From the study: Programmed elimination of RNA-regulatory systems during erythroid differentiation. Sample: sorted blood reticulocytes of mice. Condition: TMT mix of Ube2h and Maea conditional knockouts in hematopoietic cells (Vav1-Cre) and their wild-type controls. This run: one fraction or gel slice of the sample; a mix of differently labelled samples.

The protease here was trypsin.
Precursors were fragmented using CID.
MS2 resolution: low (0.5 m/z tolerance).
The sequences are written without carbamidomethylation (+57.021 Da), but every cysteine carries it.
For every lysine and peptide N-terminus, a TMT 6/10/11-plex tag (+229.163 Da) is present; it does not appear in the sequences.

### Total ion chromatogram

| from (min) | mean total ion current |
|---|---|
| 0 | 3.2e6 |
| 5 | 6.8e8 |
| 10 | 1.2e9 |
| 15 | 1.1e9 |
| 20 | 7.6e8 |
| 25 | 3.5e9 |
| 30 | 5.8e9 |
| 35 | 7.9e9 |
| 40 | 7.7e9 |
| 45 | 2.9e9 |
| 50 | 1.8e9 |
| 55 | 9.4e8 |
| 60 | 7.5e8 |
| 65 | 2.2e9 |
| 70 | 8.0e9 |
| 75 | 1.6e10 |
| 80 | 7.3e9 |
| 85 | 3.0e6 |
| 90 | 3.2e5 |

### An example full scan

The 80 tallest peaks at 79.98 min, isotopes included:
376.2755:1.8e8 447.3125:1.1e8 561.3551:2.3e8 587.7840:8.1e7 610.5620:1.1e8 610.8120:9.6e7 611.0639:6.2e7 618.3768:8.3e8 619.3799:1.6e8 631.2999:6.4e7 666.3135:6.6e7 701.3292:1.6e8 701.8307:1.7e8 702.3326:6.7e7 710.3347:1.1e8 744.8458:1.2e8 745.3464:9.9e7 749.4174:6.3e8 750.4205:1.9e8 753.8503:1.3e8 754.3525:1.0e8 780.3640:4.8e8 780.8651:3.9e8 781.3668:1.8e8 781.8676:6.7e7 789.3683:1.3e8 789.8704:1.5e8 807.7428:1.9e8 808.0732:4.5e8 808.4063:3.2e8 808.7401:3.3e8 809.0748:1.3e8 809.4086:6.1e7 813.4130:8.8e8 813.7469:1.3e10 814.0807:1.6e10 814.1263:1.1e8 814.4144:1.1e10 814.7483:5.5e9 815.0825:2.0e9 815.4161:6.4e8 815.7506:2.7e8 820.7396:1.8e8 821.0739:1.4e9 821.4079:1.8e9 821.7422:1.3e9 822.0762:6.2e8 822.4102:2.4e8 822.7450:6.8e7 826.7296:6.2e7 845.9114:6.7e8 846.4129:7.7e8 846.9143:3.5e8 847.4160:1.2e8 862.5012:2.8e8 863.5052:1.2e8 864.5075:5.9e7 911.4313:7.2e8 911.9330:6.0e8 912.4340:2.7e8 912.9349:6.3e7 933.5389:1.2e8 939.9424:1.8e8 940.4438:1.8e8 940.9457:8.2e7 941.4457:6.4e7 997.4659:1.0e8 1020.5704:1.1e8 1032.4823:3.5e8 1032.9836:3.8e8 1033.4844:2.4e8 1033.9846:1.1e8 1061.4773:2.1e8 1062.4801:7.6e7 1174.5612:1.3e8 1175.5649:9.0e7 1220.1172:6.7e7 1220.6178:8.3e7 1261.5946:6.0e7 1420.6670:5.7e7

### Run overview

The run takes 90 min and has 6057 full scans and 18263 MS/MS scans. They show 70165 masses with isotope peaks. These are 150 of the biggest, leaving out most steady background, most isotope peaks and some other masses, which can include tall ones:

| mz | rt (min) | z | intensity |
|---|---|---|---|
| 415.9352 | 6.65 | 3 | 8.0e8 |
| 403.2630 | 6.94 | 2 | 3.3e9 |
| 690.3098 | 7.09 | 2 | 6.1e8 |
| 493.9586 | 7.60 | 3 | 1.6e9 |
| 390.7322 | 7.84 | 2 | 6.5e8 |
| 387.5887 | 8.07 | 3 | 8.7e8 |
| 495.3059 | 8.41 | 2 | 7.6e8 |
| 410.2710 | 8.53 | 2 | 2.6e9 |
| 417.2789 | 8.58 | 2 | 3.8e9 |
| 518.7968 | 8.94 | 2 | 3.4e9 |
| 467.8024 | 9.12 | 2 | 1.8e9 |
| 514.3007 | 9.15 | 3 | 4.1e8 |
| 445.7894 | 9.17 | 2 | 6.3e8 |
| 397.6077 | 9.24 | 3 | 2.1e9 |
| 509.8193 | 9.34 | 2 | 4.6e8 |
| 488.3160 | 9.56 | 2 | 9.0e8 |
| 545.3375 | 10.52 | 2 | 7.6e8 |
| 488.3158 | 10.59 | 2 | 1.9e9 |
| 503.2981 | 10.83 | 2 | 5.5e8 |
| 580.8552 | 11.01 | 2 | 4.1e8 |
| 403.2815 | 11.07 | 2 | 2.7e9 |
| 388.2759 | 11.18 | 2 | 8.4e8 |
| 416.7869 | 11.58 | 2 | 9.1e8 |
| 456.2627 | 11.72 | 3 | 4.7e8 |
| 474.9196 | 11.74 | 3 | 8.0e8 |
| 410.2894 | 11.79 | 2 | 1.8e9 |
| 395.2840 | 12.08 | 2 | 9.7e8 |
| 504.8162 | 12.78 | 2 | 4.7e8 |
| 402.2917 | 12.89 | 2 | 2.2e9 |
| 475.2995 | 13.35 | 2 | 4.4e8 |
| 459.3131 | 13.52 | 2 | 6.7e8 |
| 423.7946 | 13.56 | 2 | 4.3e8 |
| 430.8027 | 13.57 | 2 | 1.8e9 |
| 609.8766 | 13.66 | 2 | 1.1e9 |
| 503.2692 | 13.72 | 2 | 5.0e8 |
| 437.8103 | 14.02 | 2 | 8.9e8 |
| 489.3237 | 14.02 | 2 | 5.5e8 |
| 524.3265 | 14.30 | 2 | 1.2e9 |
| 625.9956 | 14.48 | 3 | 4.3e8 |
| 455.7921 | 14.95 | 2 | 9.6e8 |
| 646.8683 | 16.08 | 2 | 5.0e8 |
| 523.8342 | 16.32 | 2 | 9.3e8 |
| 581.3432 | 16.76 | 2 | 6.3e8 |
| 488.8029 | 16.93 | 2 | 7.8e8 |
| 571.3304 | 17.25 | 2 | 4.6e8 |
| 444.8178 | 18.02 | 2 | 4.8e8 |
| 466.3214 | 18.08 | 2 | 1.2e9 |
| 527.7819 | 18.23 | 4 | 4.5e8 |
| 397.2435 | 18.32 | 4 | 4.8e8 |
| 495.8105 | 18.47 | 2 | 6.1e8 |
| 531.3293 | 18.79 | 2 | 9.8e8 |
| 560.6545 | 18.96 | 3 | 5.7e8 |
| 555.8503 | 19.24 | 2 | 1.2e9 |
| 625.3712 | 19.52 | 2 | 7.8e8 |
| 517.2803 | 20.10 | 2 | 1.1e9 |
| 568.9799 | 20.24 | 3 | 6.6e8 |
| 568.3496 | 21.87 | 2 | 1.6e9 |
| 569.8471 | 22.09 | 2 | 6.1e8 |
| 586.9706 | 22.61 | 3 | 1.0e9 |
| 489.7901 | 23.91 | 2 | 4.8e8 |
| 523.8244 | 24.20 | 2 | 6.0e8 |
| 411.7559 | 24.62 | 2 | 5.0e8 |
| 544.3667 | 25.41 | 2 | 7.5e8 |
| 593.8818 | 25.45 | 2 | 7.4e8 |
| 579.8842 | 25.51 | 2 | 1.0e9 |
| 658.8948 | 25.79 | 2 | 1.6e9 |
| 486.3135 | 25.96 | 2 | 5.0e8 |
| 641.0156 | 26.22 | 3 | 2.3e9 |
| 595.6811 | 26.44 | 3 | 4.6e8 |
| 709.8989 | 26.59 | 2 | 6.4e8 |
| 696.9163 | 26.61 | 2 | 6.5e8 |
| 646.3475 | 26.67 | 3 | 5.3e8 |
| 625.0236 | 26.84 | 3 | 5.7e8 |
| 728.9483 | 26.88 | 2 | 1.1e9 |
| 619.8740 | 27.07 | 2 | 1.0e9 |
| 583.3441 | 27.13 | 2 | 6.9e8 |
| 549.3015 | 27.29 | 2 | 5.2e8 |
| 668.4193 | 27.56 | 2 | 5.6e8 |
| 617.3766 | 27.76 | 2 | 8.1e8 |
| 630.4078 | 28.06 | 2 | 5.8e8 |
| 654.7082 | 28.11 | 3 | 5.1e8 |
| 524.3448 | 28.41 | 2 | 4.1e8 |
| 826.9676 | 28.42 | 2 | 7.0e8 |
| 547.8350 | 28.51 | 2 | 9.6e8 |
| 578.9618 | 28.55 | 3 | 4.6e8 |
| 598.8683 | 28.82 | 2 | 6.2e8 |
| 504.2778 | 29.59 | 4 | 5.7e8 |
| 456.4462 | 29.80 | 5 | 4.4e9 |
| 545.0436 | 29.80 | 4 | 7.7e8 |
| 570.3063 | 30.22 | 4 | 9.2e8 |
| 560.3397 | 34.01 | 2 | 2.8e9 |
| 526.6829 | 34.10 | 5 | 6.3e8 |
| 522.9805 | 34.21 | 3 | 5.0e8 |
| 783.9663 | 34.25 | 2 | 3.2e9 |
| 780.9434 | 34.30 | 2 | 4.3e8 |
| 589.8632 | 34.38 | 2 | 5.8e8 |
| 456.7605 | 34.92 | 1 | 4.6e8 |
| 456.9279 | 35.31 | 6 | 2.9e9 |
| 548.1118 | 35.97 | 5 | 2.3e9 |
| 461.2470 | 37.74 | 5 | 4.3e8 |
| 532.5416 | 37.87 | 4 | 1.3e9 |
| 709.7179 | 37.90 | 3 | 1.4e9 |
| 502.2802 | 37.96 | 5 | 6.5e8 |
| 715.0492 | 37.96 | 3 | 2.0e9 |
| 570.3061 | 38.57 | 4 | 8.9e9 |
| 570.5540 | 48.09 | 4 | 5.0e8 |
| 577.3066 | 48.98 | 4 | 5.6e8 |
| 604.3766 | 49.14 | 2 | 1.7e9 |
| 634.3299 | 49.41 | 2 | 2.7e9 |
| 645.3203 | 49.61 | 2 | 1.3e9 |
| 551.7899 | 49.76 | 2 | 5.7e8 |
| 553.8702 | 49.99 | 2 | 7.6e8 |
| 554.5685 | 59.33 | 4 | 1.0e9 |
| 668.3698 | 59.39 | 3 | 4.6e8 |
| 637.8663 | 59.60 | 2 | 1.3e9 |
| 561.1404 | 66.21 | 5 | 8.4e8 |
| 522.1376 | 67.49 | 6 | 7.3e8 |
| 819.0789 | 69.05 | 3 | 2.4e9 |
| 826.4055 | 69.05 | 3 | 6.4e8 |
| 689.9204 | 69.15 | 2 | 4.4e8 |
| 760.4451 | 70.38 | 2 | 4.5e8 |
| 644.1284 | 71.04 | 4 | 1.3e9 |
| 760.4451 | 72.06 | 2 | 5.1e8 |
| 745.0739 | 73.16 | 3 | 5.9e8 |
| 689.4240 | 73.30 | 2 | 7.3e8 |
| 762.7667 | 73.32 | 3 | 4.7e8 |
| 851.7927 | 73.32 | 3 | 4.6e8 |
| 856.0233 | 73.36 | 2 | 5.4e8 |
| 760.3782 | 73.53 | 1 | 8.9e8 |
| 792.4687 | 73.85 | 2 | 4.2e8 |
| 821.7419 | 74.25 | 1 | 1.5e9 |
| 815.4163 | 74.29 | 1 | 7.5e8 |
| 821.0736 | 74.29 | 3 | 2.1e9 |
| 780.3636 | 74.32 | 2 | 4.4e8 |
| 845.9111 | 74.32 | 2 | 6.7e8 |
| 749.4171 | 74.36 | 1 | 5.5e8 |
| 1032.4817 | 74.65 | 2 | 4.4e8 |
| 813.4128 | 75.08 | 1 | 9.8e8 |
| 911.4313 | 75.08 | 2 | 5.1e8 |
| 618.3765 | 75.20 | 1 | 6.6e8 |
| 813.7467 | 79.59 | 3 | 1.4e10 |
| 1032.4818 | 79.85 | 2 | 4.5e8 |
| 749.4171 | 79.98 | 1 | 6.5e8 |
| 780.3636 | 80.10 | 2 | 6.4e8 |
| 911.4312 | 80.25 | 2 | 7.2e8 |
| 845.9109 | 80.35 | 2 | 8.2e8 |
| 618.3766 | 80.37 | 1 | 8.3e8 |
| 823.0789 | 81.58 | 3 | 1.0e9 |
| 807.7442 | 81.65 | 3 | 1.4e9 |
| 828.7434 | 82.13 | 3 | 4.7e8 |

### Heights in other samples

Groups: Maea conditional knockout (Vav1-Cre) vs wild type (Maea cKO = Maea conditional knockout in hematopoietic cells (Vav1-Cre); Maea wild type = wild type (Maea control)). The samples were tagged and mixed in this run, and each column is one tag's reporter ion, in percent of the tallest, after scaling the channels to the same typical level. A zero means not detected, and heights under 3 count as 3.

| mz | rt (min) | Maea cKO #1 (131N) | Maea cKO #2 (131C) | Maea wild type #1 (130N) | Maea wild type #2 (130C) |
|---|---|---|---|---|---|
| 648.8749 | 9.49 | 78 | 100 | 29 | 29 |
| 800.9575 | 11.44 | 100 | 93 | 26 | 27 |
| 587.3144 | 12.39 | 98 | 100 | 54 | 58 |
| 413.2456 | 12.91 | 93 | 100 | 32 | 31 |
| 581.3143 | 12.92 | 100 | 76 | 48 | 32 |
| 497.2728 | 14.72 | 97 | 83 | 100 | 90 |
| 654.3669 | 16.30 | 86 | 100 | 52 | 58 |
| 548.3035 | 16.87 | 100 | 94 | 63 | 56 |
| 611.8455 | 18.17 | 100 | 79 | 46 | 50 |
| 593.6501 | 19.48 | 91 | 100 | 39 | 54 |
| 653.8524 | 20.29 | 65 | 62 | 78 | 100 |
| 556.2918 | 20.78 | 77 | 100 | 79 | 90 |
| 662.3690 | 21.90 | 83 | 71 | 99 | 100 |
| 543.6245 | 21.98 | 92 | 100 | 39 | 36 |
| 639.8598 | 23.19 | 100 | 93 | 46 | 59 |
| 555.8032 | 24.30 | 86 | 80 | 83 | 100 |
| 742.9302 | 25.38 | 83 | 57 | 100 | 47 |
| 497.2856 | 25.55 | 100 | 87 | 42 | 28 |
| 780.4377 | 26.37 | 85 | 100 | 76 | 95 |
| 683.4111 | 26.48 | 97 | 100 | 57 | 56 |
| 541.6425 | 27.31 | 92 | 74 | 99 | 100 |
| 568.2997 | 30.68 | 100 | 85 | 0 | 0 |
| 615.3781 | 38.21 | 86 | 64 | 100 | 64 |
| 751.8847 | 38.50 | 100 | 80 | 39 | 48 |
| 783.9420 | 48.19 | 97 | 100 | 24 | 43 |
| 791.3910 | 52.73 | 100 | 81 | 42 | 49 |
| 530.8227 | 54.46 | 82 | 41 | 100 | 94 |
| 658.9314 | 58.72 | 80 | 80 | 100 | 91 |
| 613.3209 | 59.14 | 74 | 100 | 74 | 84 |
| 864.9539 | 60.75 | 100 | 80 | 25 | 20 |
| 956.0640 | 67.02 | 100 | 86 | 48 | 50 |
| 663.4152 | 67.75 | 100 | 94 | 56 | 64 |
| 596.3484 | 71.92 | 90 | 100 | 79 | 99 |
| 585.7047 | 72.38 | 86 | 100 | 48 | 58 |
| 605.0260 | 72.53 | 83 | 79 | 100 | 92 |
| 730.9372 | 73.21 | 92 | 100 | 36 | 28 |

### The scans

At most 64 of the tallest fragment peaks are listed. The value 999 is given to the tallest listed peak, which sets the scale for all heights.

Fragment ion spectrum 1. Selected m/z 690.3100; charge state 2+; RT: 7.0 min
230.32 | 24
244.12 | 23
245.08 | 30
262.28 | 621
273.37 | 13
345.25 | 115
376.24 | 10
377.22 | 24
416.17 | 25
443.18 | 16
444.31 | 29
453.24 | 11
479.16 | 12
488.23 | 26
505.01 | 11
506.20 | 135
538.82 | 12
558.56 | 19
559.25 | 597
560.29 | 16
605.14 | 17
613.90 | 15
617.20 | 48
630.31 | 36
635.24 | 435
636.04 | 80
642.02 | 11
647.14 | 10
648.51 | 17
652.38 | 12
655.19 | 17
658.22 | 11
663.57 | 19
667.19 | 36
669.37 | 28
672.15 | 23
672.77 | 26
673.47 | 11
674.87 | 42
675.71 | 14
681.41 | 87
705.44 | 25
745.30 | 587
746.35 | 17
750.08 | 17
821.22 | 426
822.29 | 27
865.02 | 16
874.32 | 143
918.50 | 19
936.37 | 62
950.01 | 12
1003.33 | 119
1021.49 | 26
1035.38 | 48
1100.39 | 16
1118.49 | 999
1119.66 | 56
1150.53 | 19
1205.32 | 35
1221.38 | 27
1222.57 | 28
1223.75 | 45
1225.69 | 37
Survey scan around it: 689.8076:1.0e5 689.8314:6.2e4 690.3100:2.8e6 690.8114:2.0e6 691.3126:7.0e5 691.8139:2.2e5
Top candidate: DVDADEEDSR (prob. 0.99)
From: Eukaryotic translation initiation factor 2 subunit 2 (Eif2s2, Q99L45)
Fragment matches: {"y2 +SR": 262.28, "y3 +D": 377.22, "y4 +E": 506.20, "y5 +E": 635.24, "y7 +AD": 821.22, "y8 +D": 936.37, "y9 +V": 1035.38, "b1 +D": 345.25, "b2 +V": 444.31, "b3 +D": 559.25, "b4 +A": 630.31, "b5 +D": 745.30, "b6 +E": 874.32, "b7 +E": 1003.33, "b8 +D": 1118.49, "y2-H2O": 244.12, "y2-NH3": 245.08, "y4-H2O": 488.23, "y5-H2O": 617.20, "a2": 416.17, "precursor-H2O(2+)": 681.41, "b3 13C": 560.29, "y5 13C": 636.04, "b5 13C": 746.35, "y7 13C": 822.29, "b8 13C": 1119.66}

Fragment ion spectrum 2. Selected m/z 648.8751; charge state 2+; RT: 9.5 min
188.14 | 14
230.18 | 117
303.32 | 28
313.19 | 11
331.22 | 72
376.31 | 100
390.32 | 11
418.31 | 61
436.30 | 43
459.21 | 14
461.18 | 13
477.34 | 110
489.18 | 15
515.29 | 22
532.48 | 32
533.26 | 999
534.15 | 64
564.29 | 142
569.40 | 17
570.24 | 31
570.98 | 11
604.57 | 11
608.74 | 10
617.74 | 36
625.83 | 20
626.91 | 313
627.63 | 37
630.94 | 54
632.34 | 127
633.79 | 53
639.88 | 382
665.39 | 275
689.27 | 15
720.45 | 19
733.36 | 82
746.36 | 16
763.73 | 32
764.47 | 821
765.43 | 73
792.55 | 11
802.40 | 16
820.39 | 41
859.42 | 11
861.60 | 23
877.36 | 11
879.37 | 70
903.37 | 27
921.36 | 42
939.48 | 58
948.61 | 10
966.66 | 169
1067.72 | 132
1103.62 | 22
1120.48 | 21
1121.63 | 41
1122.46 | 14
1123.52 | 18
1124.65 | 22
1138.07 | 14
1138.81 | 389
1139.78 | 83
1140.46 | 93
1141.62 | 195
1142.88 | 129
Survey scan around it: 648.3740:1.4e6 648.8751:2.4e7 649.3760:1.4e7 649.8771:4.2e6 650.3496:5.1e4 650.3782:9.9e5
Top candidate: TSDVTSTK (prob. 0.99)
From: Probable ATP-dependent RNA helicase DDX6 (Ddx6, P54823)
Fragment matches: {"y1 +K": 376.31, "y2 +T": 477.34, "y3 +S": 564.29, "y4 +T": 665.39, "y5 +V": 764.47, "y6 +D": 879.37, "y7 +S": 966.66, "b1 +T": 331.22, "b2 +S": 418.31, "b3 +D": 533.26, "b4 +V": 632.34, "b5 +T": 733.36, "b6 +S": 820.39, "b7 +T": 921.36, "y6-H2O": 861.60, "b3-H2O": 515.29, "b7-H2O": 903.37, "a1": 303.32, "precursor-H2O(2+)": 639.88, "b3 13C": 534.15, "y5 13C": 765.43}

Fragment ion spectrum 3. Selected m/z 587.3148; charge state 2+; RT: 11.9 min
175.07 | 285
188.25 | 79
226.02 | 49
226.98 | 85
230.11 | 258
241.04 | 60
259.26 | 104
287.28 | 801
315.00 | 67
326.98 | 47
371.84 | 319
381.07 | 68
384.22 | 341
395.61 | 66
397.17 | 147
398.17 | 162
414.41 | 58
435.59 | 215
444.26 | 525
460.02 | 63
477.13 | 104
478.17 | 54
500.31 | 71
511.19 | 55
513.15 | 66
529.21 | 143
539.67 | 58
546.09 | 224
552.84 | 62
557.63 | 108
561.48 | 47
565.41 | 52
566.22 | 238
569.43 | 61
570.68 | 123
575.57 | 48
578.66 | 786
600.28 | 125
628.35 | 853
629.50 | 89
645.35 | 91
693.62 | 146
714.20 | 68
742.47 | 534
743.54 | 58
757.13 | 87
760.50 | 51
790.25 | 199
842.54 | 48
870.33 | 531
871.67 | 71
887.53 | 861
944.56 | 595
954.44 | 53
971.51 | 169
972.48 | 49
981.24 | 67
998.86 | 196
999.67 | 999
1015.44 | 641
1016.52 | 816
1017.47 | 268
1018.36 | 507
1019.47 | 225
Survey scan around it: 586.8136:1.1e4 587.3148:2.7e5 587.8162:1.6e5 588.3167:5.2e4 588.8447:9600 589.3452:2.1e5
Top candidate: GPPFNQER (prob. 0.99)
From: Protein PRRC2C (Prrc2c, Q3TLH4)
Fragment matches: {"y1 +R": 175.07, "y4 +NQE": 546.09, "y6 +PF": 790.25, "y6(2+)": 395.61, "y7 +P": 887.53, "y7(2+)": 444.26, "b1 +G": 287.28, "b2 +P": 384.22, "b4 +PF": 628.35, "b5 +N": 742.47, "b6 +Q": 870.33, "b7 +E": 999.67, "y4-NH3": 529.21, "a1": 259.26, "a6": 842.54, "a7": 971.51, "precursor-H2O(2+)": 578.66, "b4 13C": 629.50, "b5 13C": 743.54}

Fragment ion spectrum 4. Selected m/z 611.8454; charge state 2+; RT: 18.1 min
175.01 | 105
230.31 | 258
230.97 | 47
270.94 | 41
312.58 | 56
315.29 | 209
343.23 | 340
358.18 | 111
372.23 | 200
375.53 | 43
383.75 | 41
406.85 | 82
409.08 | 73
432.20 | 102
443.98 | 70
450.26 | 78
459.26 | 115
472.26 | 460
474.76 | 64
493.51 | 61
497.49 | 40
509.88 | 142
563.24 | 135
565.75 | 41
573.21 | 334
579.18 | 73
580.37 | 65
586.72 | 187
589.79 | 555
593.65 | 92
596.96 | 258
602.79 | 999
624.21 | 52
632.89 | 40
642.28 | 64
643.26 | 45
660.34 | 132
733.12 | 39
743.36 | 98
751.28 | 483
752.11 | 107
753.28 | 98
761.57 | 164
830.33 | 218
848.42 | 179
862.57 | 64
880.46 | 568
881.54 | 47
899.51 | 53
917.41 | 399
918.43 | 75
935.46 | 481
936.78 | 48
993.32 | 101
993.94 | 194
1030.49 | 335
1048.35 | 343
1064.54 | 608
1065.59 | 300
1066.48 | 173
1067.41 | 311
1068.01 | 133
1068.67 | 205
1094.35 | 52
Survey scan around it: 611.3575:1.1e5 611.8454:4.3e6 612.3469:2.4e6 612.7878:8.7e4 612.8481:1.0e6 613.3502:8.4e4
Top candidate: LETSTSSLR (prob. 0.99)
From: Aftiphilin (Aftph, Q80WT5)
Fragment matches: {"y1 +R": 175.01, "y5": 563.24, "y7 +TS": 751.28, "y8 +E": 880.46, "b1 +L": 343.23, "b2 +E": 472.26, "b3 +T": 573.21, "b4 +S": 660.34, "b5 +T": 761.57, "b6 +S": 848.42, "b7 +S": 935.46, "b8 +L": 1048.35, "y3-NH3": 358.18, "y8-H2O": 862.57, "b4-H2O": 642.28, "b5-H2O": 743.36, "b6-H2O": 830.33, "b7-H2O": 917.41, "b8-H2O": 1030.49, "a1": 315.29, "precursor-H2O(2+)": 602.79, "y7 13C": 752.11, "y8 13C": 881.54, "b7-H2O 13C": 918.43}

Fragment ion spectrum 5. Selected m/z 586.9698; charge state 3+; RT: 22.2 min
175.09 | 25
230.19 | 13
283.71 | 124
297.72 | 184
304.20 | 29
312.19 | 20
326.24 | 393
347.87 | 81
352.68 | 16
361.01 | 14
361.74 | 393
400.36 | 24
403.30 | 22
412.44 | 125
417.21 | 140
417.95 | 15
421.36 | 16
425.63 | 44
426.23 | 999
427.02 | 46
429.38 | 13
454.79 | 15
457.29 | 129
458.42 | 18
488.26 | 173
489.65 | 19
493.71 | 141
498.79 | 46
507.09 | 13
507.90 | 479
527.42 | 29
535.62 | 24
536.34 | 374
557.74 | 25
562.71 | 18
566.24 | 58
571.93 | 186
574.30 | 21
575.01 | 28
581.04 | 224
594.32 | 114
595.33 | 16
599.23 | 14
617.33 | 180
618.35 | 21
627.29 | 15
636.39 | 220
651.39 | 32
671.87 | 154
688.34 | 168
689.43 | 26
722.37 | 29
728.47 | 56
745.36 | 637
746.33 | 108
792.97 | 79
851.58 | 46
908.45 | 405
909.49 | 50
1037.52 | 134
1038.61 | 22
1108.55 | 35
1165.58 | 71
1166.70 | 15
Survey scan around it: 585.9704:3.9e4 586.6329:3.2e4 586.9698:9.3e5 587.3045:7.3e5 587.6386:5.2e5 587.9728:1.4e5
Top candidate: IGGHGAEYGAEALER (prob. 0.99)
From: Hemoglobin subunit alpha (Hba, P01942) (or a close relative)
Fragment matches: {"y1 +R": 175.09, "y2 +E": 304.20, "y3 +L": 417.21, "y4 +A": 488.26, "y5 +E": 617.33, "y6 +A": 688.34, "y7 +G": 745.36, "y8 +Y": 908.45, "y9 +E": 1037.52, "y10 +A": 1108.55, "y11 +G": 1165.58, "b2 +IG": 400.36, "b3 +G": 457.29, "b4 +H": 594.32, "b4(2+)": 297.72, "b5 +G": 651.39, "b5(2+)": 326.24, "b6 +A": 722.37, "b6(2+)": 361.74, "b7 +E": 851.58, "b7(2+)": 426.23, "b8(2+) +Y": 507.90, "b9(2+) +G": 536.34, "b10(2+) +A": 571.93, "b11(2+) +E": 636.39, "b12(2+) +A": 671.87, "b14(2+) +LE": 792.97, "y11-H2O(2+)": 574.30, "b8-H2O(2+)": 498.79, "b9-H2O(2+)": 527.42, "precursor-H2O(3+)": 581.04, "b3 13C": 458.42, "b4 13C": 595.33, "y5 13C": 618.35, "y6 13C": 689.43, "y7 13C": 746.33, "y8 13C": 909.49, "y9 13C": 1038.61, "y11 13C": 1166.70}

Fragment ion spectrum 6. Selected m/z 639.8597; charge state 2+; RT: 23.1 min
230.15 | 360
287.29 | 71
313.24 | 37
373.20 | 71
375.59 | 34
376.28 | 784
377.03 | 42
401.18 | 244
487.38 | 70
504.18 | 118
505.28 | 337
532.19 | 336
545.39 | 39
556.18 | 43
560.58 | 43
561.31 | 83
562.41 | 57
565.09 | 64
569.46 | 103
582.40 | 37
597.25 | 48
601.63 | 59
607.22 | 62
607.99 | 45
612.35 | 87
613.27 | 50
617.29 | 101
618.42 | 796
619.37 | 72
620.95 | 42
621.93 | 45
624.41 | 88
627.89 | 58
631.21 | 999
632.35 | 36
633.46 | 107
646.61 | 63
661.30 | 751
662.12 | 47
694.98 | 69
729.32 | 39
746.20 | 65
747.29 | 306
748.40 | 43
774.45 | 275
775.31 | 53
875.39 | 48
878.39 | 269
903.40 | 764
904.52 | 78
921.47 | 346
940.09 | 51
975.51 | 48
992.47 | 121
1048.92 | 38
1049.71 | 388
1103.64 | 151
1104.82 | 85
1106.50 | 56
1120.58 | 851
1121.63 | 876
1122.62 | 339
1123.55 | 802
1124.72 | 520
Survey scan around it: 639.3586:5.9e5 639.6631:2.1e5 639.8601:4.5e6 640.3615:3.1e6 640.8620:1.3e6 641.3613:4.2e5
Top candidate: GNMELEK (prob. 0.99)
From: Intersectin-2 (Itsn2, Q9Z0R6)
Fragment matches: {"y1 +K": 376.28, "y2 +E": 505.28, "y3 +L": 618.42, "y4 +E": 747.29, "y5 +M": 878.39, "y6 +N": 992.47, "b1 +G": 287.29, "b2 +N": 401.18, "b3 +M": 532.19, "b4 +E": 661.30, "b5 +L": 774.45, "b6 +E": 903.40, "y4-H2O": 729.32, "y6-NH3": 975.51, "a2": 373.20, "a3": 504.18, "a6": 875.39, "precursor-H2O(2+)": 631.21, "y3 13C": 619.37, "b4 13C": 662.12, "y4 13C": 748.40, "b5 13C": 775.31, "b6 13C": 904.52}

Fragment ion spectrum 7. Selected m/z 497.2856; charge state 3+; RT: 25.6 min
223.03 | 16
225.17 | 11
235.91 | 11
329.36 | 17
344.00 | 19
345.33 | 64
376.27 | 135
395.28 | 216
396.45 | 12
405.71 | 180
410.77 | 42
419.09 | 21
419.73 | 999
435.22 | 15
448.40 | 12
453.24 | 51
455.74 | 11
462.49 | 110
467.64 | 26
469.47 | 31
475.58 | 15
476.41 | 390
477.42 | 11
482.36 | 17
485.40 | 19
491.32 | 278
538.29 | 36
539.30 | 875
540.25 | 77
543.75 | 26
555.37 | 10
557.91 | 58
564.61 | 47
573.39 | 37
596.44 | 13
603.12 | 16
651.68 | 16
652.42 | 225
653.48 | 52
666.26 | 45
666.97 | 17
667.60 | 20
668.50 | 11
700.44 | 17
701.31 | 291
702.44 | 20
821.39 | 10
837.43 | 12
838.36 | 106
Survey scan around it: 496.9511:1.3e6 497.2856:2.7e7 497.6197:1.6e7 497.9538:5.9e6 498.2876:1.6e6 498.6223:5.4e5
Top candidate: DQLDHIYK (prob. 0.99)
From: Clustered mitochondria protein homolog (Cluh, Q5SW19)
Fragment matches: {"y1 +K": 376.27, "y2 +Y": 539.30, "y3 +I": 652.42, "y4(2+) +H": 395.28, "y5(2+) +D": 453.24, "y7(2+) +QL": 573.39, "b4": 701.31, "b5 +H": 838.36, "b5(2+)": 419.73, "b6(2+) +I": 476.41, "b7(2+) +Y": 557.91, "b5-H2O(2+)": 410.77, "precursor-H2O(3+)": 491.32, "y2 13C": 540.25, "y3 13C": 653.48, "b4 13C": 702.44}

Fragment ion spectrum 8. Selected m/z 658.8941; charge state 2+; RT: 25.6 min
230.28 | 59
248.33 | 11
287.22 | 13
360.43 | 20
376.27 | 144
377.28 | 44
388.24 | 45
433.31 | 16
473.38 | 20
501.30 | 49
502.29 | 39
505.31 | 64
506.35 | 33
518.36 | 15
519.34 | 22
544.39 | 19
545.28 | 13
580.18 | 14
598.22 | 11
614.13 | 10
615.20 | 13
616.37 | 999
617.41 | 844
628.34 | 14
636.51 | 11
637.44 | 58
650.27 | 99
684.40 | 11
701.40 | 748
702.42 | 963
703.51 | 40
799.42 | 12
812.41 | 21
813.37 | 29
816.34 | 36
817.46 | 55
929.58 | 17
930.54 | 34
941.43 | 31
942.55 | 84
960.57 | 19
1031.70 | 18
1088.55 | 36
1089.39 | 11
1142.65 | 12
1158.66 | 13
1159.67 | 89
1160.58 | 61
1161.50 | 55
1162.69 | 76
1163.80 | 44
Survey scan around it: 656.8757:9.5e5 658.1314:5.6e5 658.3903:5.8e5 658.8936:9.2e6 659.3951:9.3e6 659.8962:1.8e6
Top candidate: GTLDPVEK (prob. 0.99)
From: Heat shock cognate 71 kDa protein (Hspa8, P63017)
Fragment matches: {"y1 +K": 376.27, "y2 +E": 505.31, "y4 +PV": 701.40, "y5 +D": 816.34, "b2 +GT": 388.24, "b3 +L": 501.30, "b4 +D": 616.37, "b6 +PV": 812.41, "b7 +E": 941.43, "y1 13C": 377.28}

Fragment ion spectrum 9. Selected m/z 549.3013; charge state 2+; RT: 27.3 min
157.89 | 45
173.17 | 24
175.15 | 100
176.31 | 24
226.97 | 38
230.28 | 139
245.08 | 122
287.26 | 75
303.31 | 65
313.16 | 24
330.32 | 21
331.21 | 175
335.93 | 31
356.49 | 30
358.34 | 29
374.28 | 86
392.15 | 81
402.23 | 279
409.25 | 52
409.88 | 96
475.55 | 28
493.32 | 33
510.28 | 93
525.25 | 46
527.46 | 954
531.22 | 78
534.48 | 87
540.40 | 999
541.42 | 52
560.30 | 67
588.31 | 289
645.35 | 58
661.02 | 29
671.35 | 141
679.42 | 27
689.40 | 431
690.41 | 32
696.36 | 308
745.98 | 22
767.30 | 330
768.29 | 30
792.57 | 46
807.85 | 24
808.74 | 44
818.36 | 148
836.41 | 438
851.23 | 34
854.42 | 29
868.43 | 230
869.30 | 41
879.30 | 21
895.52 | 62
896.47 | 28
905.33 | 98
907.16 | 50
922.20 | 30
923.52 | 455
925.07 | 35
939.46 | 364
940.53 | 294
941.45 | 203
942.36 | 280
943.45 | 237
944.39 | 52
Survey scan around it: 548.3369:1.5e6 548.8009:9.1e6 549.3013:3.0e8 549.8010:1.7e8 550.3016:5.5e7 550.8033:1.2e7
Top candidate: TAWTFSR (prob. 0.99)
From: Lactoylglutathione lyase (Glo1, Q9CPU0)
Fragment matches: {"y1 +R": 175.15, "y3 +FS": 409.25, "y4 +T": 510.28, "y5 +W": 696.36, "y6 +A": 767.30, "b1 +T": 331.21, "b2 +A": 402.23, "b3 +W": 588.31, "b4 +T": 689.40, "b5 +F": 836.41, "b6 +S": 923.52, "y2-NH3": 245.08, "y3-NH3": 392.15, "y4-NH3": 493.32, "y5-NH3": 679.42, "b4-H2O": 671.35, "b5-H2O": 818.36, "a1": 303.31, "a2": 374.28, "a3": 560.30, "a6": 895.52, "precursor-H2O(2+)": 540.40, "b4 13C": 690.41, "y6 13C": 768.29}

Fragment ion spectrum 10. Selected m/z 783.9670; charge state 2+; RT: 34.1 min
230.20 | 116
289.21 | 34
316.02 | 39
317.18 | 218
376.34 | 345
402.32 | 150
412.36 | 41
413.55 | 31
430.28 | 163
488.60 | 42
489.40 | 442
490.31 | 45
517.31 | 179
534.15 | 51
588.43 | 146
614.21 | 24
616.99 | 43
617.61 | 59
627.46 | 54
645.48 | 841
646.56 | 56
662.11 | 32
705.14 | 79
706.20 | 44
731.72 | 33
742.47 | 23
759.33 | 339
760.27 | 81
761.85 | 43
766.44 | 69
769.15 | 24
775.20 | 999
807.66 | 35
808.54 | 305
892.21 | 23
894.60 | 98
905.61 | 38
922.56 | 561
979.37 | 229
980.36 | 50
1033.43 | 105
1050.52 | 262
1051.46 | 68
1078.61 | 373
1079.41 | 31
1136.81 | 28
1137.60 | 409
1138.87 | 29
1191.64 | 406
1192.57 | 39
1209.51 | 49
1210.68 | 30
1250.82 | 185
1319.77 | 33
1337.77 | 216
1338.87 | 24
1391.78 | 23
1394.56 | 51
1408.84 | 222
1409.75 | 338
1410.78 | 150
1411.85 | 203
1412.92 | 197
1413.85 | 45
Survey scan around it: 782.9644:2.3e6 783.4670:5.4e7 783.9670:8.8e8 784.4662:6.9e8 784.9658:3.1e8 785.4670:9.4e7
Top candidate: SLSQNYGVLK (prob. 0.99)
From: Peroxiredoxin-2 (Prdx2, Q61171)
Fragment matches: {"y1 +K": 376.34, "y2 +L": 489.40, "y3 +V": 588.43, "y4 +G": 645.48, "y5 +Y": 808.54, "y6 +N": 922.56, "y7 +Q": 1050.52, "y8 +S": 1137.60, "y9 +L": 1250.82, "b1 +S": 317.18, "b2 +L": 430.28, "b3 +S": 517.31, "b5 +QN": 759.33, "b7 +YG": 979.37, "b8 +V": 1078.61, "b9 +L": 1191.64, "b2-H2O": 412.36, "b5-NH3": 742.47, "a1": 289.21, "a2": 402.32, "precursor-H2O(2+)": 775.20, "y2 13C": 490.31, "y4 13C": 646.56, "b5 13C": 760.27, "b7 13C": 980.36, "y7 13C": 1051.46, "b8 13C": 1079.41, "b9 13C": 1192.57}

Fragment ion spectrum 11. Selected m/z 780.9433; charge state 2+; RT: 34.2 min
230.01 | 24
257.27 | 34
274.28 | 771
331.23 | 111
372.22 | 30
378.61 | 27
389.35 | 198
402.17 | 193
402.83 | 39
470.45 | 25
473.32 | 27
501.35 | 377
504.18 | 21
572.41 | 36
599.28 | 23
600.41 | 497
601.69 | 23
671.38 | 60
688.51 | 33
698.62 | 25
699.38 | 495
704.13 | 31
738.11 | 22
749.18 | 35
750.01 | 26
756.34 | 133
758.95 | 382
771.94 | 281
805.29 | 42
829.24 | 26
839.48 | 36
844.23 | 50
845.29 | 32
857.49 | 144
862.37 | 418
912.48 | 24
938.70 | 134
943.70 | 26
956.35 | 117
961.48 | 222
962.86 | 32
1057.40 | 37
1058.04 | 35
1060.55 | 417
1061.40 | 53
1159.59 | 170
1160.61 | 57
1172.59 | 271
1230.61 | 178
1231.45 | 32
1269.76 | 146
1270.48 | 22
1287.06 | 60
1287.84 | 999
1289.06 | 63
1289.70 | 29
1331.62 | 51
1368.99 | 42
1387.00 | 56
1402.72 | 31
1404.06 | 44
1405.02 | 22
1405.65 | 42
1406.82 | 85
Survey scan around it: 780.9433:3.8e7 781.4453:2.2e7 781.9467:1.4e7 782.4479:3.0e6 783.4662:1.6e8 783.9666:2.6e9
Top candidate: TAVVVGTVTDDVR (prob. 0.99)
From: Large ribosomal subunit protein eL18 (Rpl18, P35980)
Fragment matches: {"y2 +VR": 274.28, "y3 +D": 389.35, "y4 +D": 504.18, "y7 +TVT": 805.29, "y8 +G": 862.37, "y9 +V": 961.48, "y10 +V": 1060.55, "y11 +V": 1159.59, "y12 +A": 1230.61, "b1 +T": 331.23, "b2 +A": 402.17, "b3 +V": 501.35, "b4 +V": 600.41, "b5 +V": 699.38, "b6 +G": 756.34, "b7 +T": 857.49, "b10 +VTD": 1172.59, "b11 +D": 1287.84, "y3-NH3": 372.22, "b7-H2O": 839.48, "b11-H2O": 1269.76, "a3": 473.32, "a4": 572.41, "a5": 671.38, "precursor-H2O(2+)": 771.94, "y10 13C": 1061.40, "y11 13C": 1160.61, "y12 13C": 1231.45}

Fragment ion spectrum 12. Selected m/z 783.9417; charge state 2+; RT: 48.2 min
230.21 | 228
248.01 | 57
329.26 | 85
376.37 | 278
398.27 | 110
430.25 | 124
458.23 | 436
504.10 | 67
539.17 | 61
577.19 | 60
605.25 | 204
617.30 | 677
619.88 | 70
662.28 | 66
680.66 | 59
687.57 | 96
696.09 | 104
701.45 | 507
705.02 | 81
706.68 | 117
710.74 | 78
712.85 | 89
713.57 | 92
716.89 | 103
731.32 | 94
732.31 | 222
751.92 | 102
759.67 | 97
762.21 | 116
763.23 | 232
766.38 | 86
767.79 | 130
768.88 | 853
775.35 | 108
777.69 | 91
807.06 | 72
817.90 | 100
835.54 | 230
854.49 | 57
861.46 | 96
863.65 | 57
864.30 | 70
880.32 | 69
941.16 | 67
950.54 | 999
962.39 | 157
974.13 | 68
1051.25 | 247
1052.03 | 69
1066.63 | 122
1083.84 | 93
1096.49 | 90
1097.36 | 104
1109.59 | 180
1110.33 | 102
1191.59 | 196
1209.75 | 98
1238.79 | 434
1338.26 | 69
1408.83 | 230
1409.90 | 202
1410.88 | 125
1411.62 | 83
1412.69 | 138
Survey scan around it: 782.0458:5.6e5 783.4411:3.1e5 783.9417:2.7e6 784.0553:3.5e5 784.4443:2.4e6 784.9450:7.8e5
Top candidate: VEFTEDLQK (prob. 0.99)
From: Unconventional prefoldin RPB5 interactor (Uri1, Q3TLD5)
Fragment matches: {"y1 +K": 376.37, "y2 +Q": 504.10, "y3 +L": 617.30, "y4 +D": 732.31, "y5 +E": 861.46, "y6 +T": 962.39, "y7 +F": 1109.59, "y8 +E": 1238.79, "y8(2+)": 619.88, "b1 +V": 329.26, "b2 +E": 458.23, "b3 +F": 605.25, "b5 +TE": 835.54, "b6 +D": 950.54, "b8 +LQ": 1191.59, "a2": 430.25, "a3": 577.19}

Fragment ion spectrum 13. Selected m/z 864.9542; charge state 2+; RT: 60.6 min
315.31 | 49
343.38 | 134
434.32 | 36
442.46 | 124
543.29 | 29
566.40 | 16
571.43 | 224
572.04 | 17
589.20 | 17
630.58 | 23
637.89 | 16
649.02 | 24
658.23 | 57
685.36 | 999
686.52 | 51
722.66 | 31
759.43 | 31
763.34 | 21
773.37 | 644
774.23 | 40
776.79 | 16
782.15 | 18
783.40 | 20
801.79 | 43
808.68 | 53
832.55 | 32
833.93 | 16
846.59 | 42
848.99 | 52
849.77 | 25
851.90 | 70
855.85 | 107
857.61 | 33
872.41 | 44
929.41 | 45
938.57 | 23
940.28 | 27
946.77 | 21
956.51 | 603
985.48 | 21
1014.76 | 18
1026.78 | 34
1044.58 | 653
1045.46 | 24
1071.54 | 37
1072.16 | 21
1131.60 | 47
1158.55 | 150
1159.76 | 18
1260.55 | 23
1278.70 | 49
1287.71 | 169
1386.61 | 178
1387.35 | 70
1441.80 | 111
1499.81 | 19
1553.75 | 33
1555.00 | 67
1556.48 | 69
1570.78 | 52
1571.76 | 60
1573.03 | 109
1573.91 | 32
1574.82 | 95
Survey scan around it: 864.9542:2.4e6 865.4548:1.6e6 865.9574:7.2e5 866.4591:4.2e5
Top candidate: IVESDVGDSFYIR (prob. 0.99)
From: Tight junction protein 1 (Tjp1, P39447)
Fragment matches: {"y5": 685.36, "y7 +GD": 857.61, "y8 +V": 956.51, "y9 +D": 1071.54, "y10 +S": 1158.55, "y11 +E": 1287.71, "y12 +V": 1386.61, "b1 +I": 343.38, "b2 +V": 442.46, "b3 +E": 571.43, "b5 +SD": 773.37, "b6 +V": 872.41, "b7 +G": 929.41, "b8 +D": 1044.58, "b9 +S": 1131.60, "b10 +F": 1278.70, "b11 +Y": 1441.80, "b12 +I": 1555.00, "y3-NH3": 434.32, "y8-H2O": 938.57, "b10-H2O": 1260.55, "a1": 315.31, "a3": 543.29, "a4": 630.58, "precursor-H2O(2+)": 855.85, "y5 13C": 686.52, "b5 13C": 774.23, "b8 13C": 1045.46}

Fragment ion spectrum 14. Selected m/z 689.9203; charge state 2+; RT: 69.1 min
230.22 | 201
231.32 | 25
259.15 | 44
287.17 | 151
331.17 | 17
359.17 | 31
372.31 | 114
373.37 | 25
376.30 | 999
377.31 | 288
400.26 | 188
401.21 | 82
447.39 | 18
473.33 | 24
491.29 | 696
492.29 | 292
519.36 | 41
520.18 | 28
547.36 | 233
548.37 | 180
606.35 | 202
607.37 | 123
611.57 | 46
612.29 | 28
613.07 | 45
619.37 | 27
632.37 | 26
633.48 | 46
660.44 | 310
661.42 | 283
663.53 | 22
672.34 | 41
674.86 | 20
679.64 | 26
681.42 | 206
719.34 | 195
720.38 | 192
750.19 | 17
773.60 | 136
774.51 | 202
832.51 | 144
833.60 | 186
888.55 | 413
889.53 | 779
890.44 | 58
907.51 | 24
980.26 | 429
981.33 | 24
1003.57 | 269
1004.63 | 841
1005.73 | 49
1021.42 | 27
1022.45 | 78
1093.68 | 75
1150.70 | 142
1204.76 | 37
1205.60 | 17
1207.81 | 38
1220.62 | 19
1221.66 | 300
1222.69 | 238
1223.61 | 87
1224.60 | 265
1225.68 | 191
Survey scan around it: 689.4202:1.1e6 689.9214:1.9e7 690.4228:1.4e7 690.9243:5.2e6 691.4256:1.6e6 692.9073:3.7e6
Top candidate: GLFIIDDK (prob. 0.99)
From: Peroxiredoxin-1 (Prdx1, P35700) (or a close relative)
Fragment matches: {"y1 +K": 376.30, "y2 +D": 491.29, "y3 +D": 606.35, "y4 +I": 719.34, "y5 +I": 832.51, "b1 +G": 287.17, "b2 +L": 400.26, "b3 +F": 547.36, "b4 +I": 660.44, "b5 +I": 773.60, "b6 +D": 888.55, "b7 +D": 1003.57, "y1-NH3": 359.17, "y2-H2O": 473.33, "a1": 259.15, "a2": 372.31, "a3": 519.36, "a4": 632.37, "y1 13C": 377.31, "y2 13C": 492.29}

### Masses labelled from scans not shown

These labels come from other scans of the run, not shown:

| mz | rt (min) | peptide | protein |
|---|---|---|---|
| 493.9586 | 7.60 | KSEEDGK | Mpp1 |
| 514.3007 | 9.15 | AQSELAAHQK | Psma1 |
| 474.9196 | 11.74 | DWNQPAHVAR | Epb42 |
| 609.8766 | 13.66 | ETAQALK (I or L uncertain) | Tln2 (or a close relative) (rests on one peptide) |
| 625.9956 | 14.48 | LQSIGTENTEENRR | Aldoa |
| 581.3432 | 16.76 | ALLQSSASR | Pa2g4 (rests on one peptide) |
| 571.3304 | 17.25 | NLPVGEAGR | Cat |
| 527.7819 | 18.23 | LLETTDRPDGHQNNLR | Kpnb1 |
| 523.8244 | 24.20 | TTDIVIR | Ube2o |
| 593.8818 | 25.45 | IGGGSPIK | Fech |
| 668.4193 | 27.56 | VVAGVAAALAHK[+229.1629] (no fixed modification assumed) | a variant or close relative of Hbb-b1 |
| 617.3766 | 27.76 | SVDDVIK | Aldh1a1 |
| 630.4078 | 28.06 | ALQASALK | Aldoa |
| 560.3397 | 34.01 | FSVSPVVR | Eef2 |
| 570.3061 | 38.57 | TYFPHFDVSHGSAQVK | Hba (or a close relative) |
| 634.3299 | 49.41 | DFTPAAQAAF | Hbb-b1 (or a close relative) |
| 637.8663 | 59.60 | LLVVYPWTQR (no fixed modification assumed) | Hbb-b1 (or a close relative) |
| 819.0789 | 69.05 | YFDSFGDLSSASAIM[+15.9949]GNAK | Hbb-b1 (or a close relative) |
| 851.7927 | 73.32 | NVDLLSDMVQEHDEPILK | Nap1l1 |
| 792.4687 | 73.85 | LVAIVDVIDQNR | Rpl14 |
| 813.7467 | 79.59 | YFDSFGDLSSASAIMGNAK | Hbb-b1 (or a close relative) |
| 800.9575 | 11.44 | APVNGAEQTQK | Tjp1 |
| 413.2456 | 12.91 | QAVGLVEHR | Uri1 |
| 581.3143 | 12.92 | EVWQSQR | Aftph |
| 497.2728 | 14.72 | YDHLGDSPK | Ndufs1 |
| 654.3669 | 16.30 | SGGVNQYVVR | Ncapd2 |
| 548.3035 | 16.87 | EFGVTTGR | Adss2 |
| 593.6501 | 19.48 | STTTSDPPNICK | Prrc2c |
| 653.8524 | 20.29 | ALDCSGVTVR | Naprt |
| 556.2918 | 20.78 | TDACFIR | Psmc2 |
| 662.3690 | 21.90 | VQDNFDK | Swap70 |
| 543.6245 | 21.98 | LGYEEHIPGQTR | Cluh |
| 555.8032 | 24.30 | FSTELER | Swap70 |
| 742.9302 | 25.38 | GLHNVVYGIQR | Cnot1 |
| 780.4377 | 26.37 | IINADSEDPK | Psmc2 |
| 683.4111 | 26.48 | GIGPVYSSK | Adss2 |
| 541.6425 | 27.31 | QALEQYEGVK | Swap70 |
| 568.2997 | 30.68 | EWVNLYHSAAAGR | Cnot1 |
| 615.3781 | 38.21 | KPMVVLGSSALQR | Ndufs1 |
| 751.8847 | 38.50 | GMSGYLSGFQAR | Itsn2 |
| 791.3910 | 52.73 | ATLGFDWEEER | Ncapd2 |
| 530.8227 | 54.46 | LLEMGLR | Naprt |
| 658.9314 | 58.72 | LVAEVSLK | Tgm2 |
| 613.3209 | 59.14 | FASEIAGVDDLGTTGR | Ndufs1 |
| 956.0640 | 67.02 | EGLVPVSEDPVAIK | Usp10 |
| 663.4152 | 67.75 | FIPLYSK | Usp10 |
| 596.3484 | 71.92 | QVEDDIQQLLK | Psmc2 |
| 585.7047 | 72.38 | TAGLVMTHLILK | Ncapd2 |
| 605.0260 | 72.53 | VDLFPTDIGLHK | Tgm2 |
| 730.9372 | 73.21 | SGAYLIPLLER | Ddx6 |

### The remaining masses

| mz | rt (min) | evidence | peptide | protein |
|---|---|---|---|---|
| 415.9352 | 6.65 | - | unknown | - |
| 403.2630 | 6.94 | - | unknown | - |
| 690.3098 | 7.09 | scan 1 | DVDADEEDSR | Eif2s2 |
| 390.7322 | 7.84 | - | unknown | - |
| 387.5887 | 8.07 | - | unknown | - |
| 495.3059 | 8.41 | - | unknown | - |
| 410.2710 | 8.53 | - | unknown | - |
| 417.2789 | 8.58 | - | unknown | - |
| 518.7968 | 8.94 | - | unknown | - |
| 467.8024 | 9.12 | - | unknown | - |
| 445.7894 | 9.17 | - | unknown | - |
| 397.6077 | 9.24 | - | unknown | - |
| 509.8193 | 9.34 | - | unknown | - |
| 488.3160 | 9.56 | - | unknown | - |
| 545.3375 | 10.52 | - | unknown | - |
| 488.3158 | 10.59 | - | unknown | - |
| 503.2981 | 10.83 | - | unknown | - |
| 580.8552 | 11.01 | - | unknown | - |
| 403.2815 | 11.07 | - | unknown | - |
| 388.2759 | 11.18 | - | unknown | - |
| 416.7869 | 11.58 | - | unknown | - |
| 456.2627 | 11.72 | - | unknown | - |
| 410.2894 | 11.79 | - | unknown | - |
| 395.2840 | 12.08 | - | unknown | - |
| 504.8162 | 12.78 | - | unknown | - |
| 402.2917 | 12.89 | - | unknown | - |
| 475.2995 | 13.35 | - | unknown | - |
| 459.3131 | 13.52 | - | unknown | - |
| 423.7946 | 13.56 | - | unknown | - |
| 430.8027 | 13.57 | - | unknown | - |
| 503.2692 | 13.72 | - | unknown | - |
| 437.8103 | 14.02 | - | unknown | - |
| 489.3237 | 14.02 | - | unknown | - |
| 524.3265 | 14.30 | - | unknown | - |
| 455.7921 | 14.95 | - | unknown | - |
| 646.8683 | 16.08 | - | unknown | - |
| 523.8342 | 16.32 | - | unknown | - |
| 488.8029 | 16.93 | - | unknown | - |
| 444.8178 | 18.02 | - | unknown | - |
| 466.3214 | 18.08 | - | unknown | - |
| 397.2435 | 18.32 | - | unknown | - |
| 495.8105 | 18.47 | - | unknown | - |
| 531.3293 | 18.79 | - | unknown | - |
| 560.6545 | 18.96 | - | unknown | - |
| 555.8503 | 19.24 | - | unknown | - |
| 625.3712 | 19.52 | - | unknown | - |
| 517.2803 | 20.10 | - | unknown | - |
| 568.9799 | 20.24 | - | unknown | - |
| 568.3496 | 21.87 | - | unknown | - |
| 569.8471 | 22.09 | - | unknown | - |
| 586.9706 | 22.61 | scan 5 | IGGHGAEYGAEALER | Hba (or a close relative) |
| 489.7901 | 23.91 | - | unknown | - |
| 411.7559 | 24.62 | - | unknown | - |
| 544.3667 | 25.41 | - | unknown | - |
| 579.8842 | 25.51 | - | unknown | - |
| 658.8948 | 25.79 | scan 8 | GTLDPVEK | Hspa8 |
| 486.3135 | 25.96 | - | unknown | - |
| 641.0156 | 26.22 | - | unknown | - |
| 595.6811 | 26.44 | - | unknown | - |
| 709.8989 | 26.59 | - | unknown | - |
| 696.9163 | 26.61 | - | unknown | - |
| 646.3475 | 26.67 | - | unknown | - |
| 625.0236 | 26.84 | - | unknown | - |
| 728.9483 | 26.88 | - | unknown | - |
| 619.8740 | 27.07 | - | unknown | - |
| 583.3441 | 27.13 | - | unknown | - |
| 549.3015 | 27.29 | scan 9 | TAWTFSR | Glo1 |
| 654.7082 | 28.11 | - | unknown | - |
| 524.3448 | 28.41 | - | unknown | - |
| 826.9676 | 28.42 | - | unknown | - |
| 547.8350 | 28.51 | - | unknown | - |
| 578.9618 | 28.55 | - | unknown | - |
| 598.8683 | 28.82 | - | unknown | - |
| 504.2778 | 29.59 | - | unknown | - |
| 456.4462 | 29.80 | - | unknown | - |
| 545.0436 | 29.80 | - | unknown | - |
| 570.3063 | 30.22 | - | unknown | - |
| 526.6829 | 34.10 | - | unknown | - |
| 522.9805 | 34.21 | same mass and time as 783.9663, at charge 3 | SLSQNYGVLK | Prdx2 |
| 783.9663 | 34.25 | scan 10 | SLSQNYGVLK | Prdx2 |
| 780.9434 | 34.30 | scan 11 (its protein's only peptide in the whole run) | TAVVVGTVTDDVR | Rpl18 (rests on one peptide) |
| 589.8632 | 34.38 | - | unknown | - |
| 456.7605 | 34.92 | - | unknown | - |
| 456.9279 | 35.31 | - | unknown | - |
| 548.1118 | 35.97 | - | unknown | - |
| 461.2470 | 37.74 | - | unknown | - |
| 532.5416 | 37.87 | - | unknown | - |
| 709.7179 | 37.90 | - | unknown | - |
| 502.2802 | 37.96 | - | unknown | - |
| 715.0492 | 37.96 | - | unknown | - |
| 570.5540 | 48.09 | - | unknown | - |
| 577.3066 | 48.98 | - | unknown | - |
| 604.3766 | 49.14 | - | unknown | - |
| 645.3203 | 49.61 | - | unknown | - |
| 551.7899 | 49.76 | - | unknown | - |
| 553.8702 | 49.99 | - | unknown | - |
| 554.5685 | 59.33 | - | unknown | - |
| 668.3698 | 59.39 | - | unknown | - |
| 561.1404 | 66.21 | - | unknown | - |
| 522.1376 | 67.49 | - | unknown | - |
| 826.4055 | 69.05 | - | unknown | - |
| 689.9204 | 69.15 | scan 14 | GLFIIDDK | Prdx1 (or a close relative) |
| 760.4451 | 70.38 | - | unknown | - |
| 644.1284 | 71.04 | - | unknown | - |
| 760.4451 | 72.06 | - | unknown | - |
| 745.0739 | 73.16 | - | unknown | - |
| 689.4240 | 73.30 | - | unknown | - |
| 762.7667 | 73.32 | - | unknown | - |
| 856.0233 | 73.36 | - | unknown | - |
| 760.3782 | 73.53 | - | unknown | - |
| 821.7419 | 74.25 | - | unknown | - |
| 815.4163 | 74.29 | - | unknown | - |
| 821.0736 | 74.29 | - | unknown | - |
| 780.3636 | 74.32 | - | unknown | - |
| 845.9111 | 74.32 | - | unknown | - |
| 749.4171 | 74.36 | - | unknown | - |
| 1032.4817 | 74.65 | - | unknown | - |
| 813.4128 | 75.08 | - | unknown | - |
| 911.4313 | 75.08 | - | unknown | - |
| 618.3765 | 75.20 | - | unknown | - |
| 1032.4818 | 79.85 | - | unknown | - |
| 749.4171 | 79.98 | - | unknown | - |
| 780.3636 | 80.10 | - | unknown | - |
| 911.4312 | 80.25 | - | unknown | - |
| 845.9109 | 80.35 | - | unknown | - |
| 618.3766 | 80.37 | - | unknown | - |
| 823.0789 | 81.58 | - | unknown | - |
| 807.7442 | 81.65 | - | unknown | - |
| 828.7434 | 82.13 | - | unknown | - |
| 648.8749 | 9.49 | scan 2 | TSDVTSTK | Ddx6 |
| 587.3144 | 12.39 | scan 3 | GPPFNQER | Prrc2c |
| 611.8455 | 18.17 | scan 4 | LETSTSSLR | Aftph |
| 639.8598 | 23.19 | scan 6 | GNMELEK | Itsn2 |
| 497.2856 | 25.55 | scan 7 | DQLDHIYK | Cluh |
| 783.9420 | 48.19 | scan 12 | VEFTEDLQK | Uri1 |
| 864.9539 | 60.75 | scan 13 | IVESDVGDSFYIR | Tjp1 |

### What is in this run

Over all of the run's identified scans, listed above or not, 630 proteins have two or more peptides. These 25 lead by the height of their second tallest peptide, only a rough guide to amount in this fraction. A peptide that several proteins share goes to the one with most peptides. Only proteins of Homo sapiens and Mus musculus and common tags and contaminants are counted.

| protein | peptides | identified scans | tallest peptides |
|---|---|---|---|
| Hemoglobin subunit beta-1 (Hbb-b1, P02088) | 29 | 89 | 1.4e10 2.7e9 1.3e9 |
| Hemoglobin subunit alpha (Hba, P01942) | 15 | 61 | 8.9e9 1.0e9 1.6e8 |
| Fructose-bisphosphate aldolase A (Aldoa, P05064) | 3 | 3 | 5.8e8 4.3e8 2.2e7 |
| Protein 4.2 (Epb42, P49222) | 5 | 7 | 8.0e8 3.8e8 1.5e7 |
| Parkinson disease protein 7 homolog (Park7, Q99LX0) | 3 | 3 | 3.6e8 3.2e8 1.6e8 |
| Keratin, type II cytoskeletal 1 (KRT1, P04264, Homo sapiens), a common contaminant | 8 | 11 | 3.6e8 3.1e8 3.9e7 |
| Ferrochelatase, mitochondrial (Fech, P22315) | 8 | 8 | 7.4e8 2.4e8 1.2e8 |
| Endoplasmic reticulum chaperone BiP (Hspa5, P20029) | 7 | 8 | 2.4e8 2.4e8 9.8e7 |
| Polyadenylate-binding protein 1 (Pabpc1, P29341) | 8 | 11 | 2.8e8 2.3e8 1.9e8 |
| Spectrin alpha chain, erythrocytic 1 (Spta1, P08032) | 23 | 28 | 2.2e8 1.9e8 1.3e8 |
| Oxygen-dependent coproporphyrinogen-III oxidase, mitochondrial (Cpox, P36552) | 3 | 4 | 2.1e8 1.9e8 4.4e6 |
| Protein 4.1 (Epb41, P48193) | 6 | 9 | 2.1e8 1.8e8 7.2e7 |
| (E3-independent) E2 ubiquitin-conjugating enzyme UBE2O (Ube2o, Q6ZPJ3) | 9 | 10 | 6.0e8 1.7e8 2.1e7 |
| Eukaryotic translation initiation factor 3 subunit A (Eif3a, P23116) | 6 | 13 | 1.6e8 1.4e8 2.9e7 |
| 14-3-3 protein epsilon (Ywhae, P62259) | 5 | 9 | 1.4e8 1.4e8 1.5e7 |
| Elongation factor 2 (Eef2, P58252) | 11 | 16 | 2.8e9 1.3e8 1.1e8 |
| Talin-1 (Tln1, P26039) | 11 | 12 | 2.4e8 1.3e8 9.6e7 |
| Eukaryotic translation initiation factor 4 gamma 1 (Eif4g1, Q6NZJ6) | 8 | 10 | 1.5e8 1.2e8 5.0e7 |
| Stathmin (Stmn1, P54227) | 5 | 7 | 2.3e8 1.2e8 1.1e8 |
| Eukaryotic translation initiation factor 3 subunit C (Eif3c, Q8R1B4) | 5 | 6 | 1.8e8 1.2e8 8.8e6 |
| Peroxiredoxin-1 (Prdx1, P35700) | 2 | 3 | 4.4e8 1.2e8 |
| Carbonic anhydrase 2 (Ca2, P00920) | 10 | 16 | 3.3e8 1.1e8 4.0e7 |
| Guanine deaminase (Gda, Q9R111) | 6 | 7 | 1.5e8 1.1e8 2.8e7 |
| Proteasome subunit alpha type-7 (Psma7, Q9Z2U0) | 3 | 4 | 1.2e8 1.1e8 1.4e7 |
| Glucose-6-phosphate 1-dehydrogenase X (G6pdx, Q00612) | 3 | 3 | 1.7e8 1.1e8 1.8e6 |

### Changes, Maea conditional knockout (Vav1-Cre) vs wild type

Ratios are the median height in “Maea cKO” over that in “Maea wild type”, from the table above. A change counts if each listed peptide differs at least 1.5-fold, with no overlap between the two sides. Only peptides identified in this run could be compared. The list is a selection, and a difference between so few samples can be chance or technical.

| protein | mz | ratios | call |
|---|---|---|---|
| CCR4-NOT transcription complex subunit 1 (Cnot1, Q6ZQ08) | 742.9302, 568.2997 | 0.95, over 31 | not clearly different |
| Tight junction protein 1 (Tjp1, P39447) | 864.9539, 800.9575 | 4, 3.6 | more in Maea cKO |
| Probable ATP-dependent RNA helicase DDX6 (Ddx6, P54823) | 648.8749, 730.9372 | 3.1, 3 | more in Maea cKO |
| Unconventional prefoldin RPB5 interactor (Uri1, Q3TLD5) | 783.9420, 413.2456 | 2.9, 3.1 | more in Maea cKO |
| Clustered mitochondria protein homolog (Cluh, Q5SW19) | 497.2856, 543.6245 | 2.7, 2.6 | more in Maea cKO |
| Aftiphilin (Aftph, Q80WT5) | 611.8455, 581.3143 | 1.9, 2.2 | more in Maea cKO |
| Intersectin-2 (Itsn2, Q9Z0R6) | 639.8598, 751.8847 | 1.8, 2.1 | more in Maea cKO |
| Protein PRRC2C (Prrc2c, Q3TLH4) | 587.3144, 593.6501 | 1.8, 2.1 | more in Maea cKO |
| Ubiquitin carboxyl-terminal hydrolase 10 (Usp10, P52479) | 663.4152, 956.0640 | 1.6, 1.9 | more in Maea cKO |
| Condensin complex subunit 1 (Ncapd2, Q8K2Z4) | 654.3669, 585.7047, 791.3910 | 1.7, 1.8, 1.99 | more in Maea cKO |
| Adenylosuccinate synthetase isozyme 2 (Adss2, P46664) | 548.3035, 683.4111 | 1.6, 1.7 | more in Maea cKO |
| 26S proteasome regulatory subunit 7 (Psmc2, P46471) | 556.2918, 780.4377, 596.3484 | 1, 1.1, 1.1 | not clearly different |
| NADH-ubiquinone oxidoreductase 75 kDa subunit, mitochondrial (Ndufs1, Q91VD9) | 615.3781, 613.3209, 497.2728 | 0.91, 1.1, 0.95 | not clearly different |
| Protein-glutamine gamma-glutamyltransferase 2 (Tgm2, P21981) | 605.0260, 658.9314 | 0.84, 0.84 | not clearly different |
| Switch-associated protein 70 (Swap70, Q6A028) | 662.3690, 555.8032, 541.6425 | 0.77, 0.91, 0.83 | not clearly different |
| Nicotinate phosphoribosyltransferase (Naprt, Q8CC86) | 653.8524, 530.8227 | 0.71, 0.63 | not clearly different |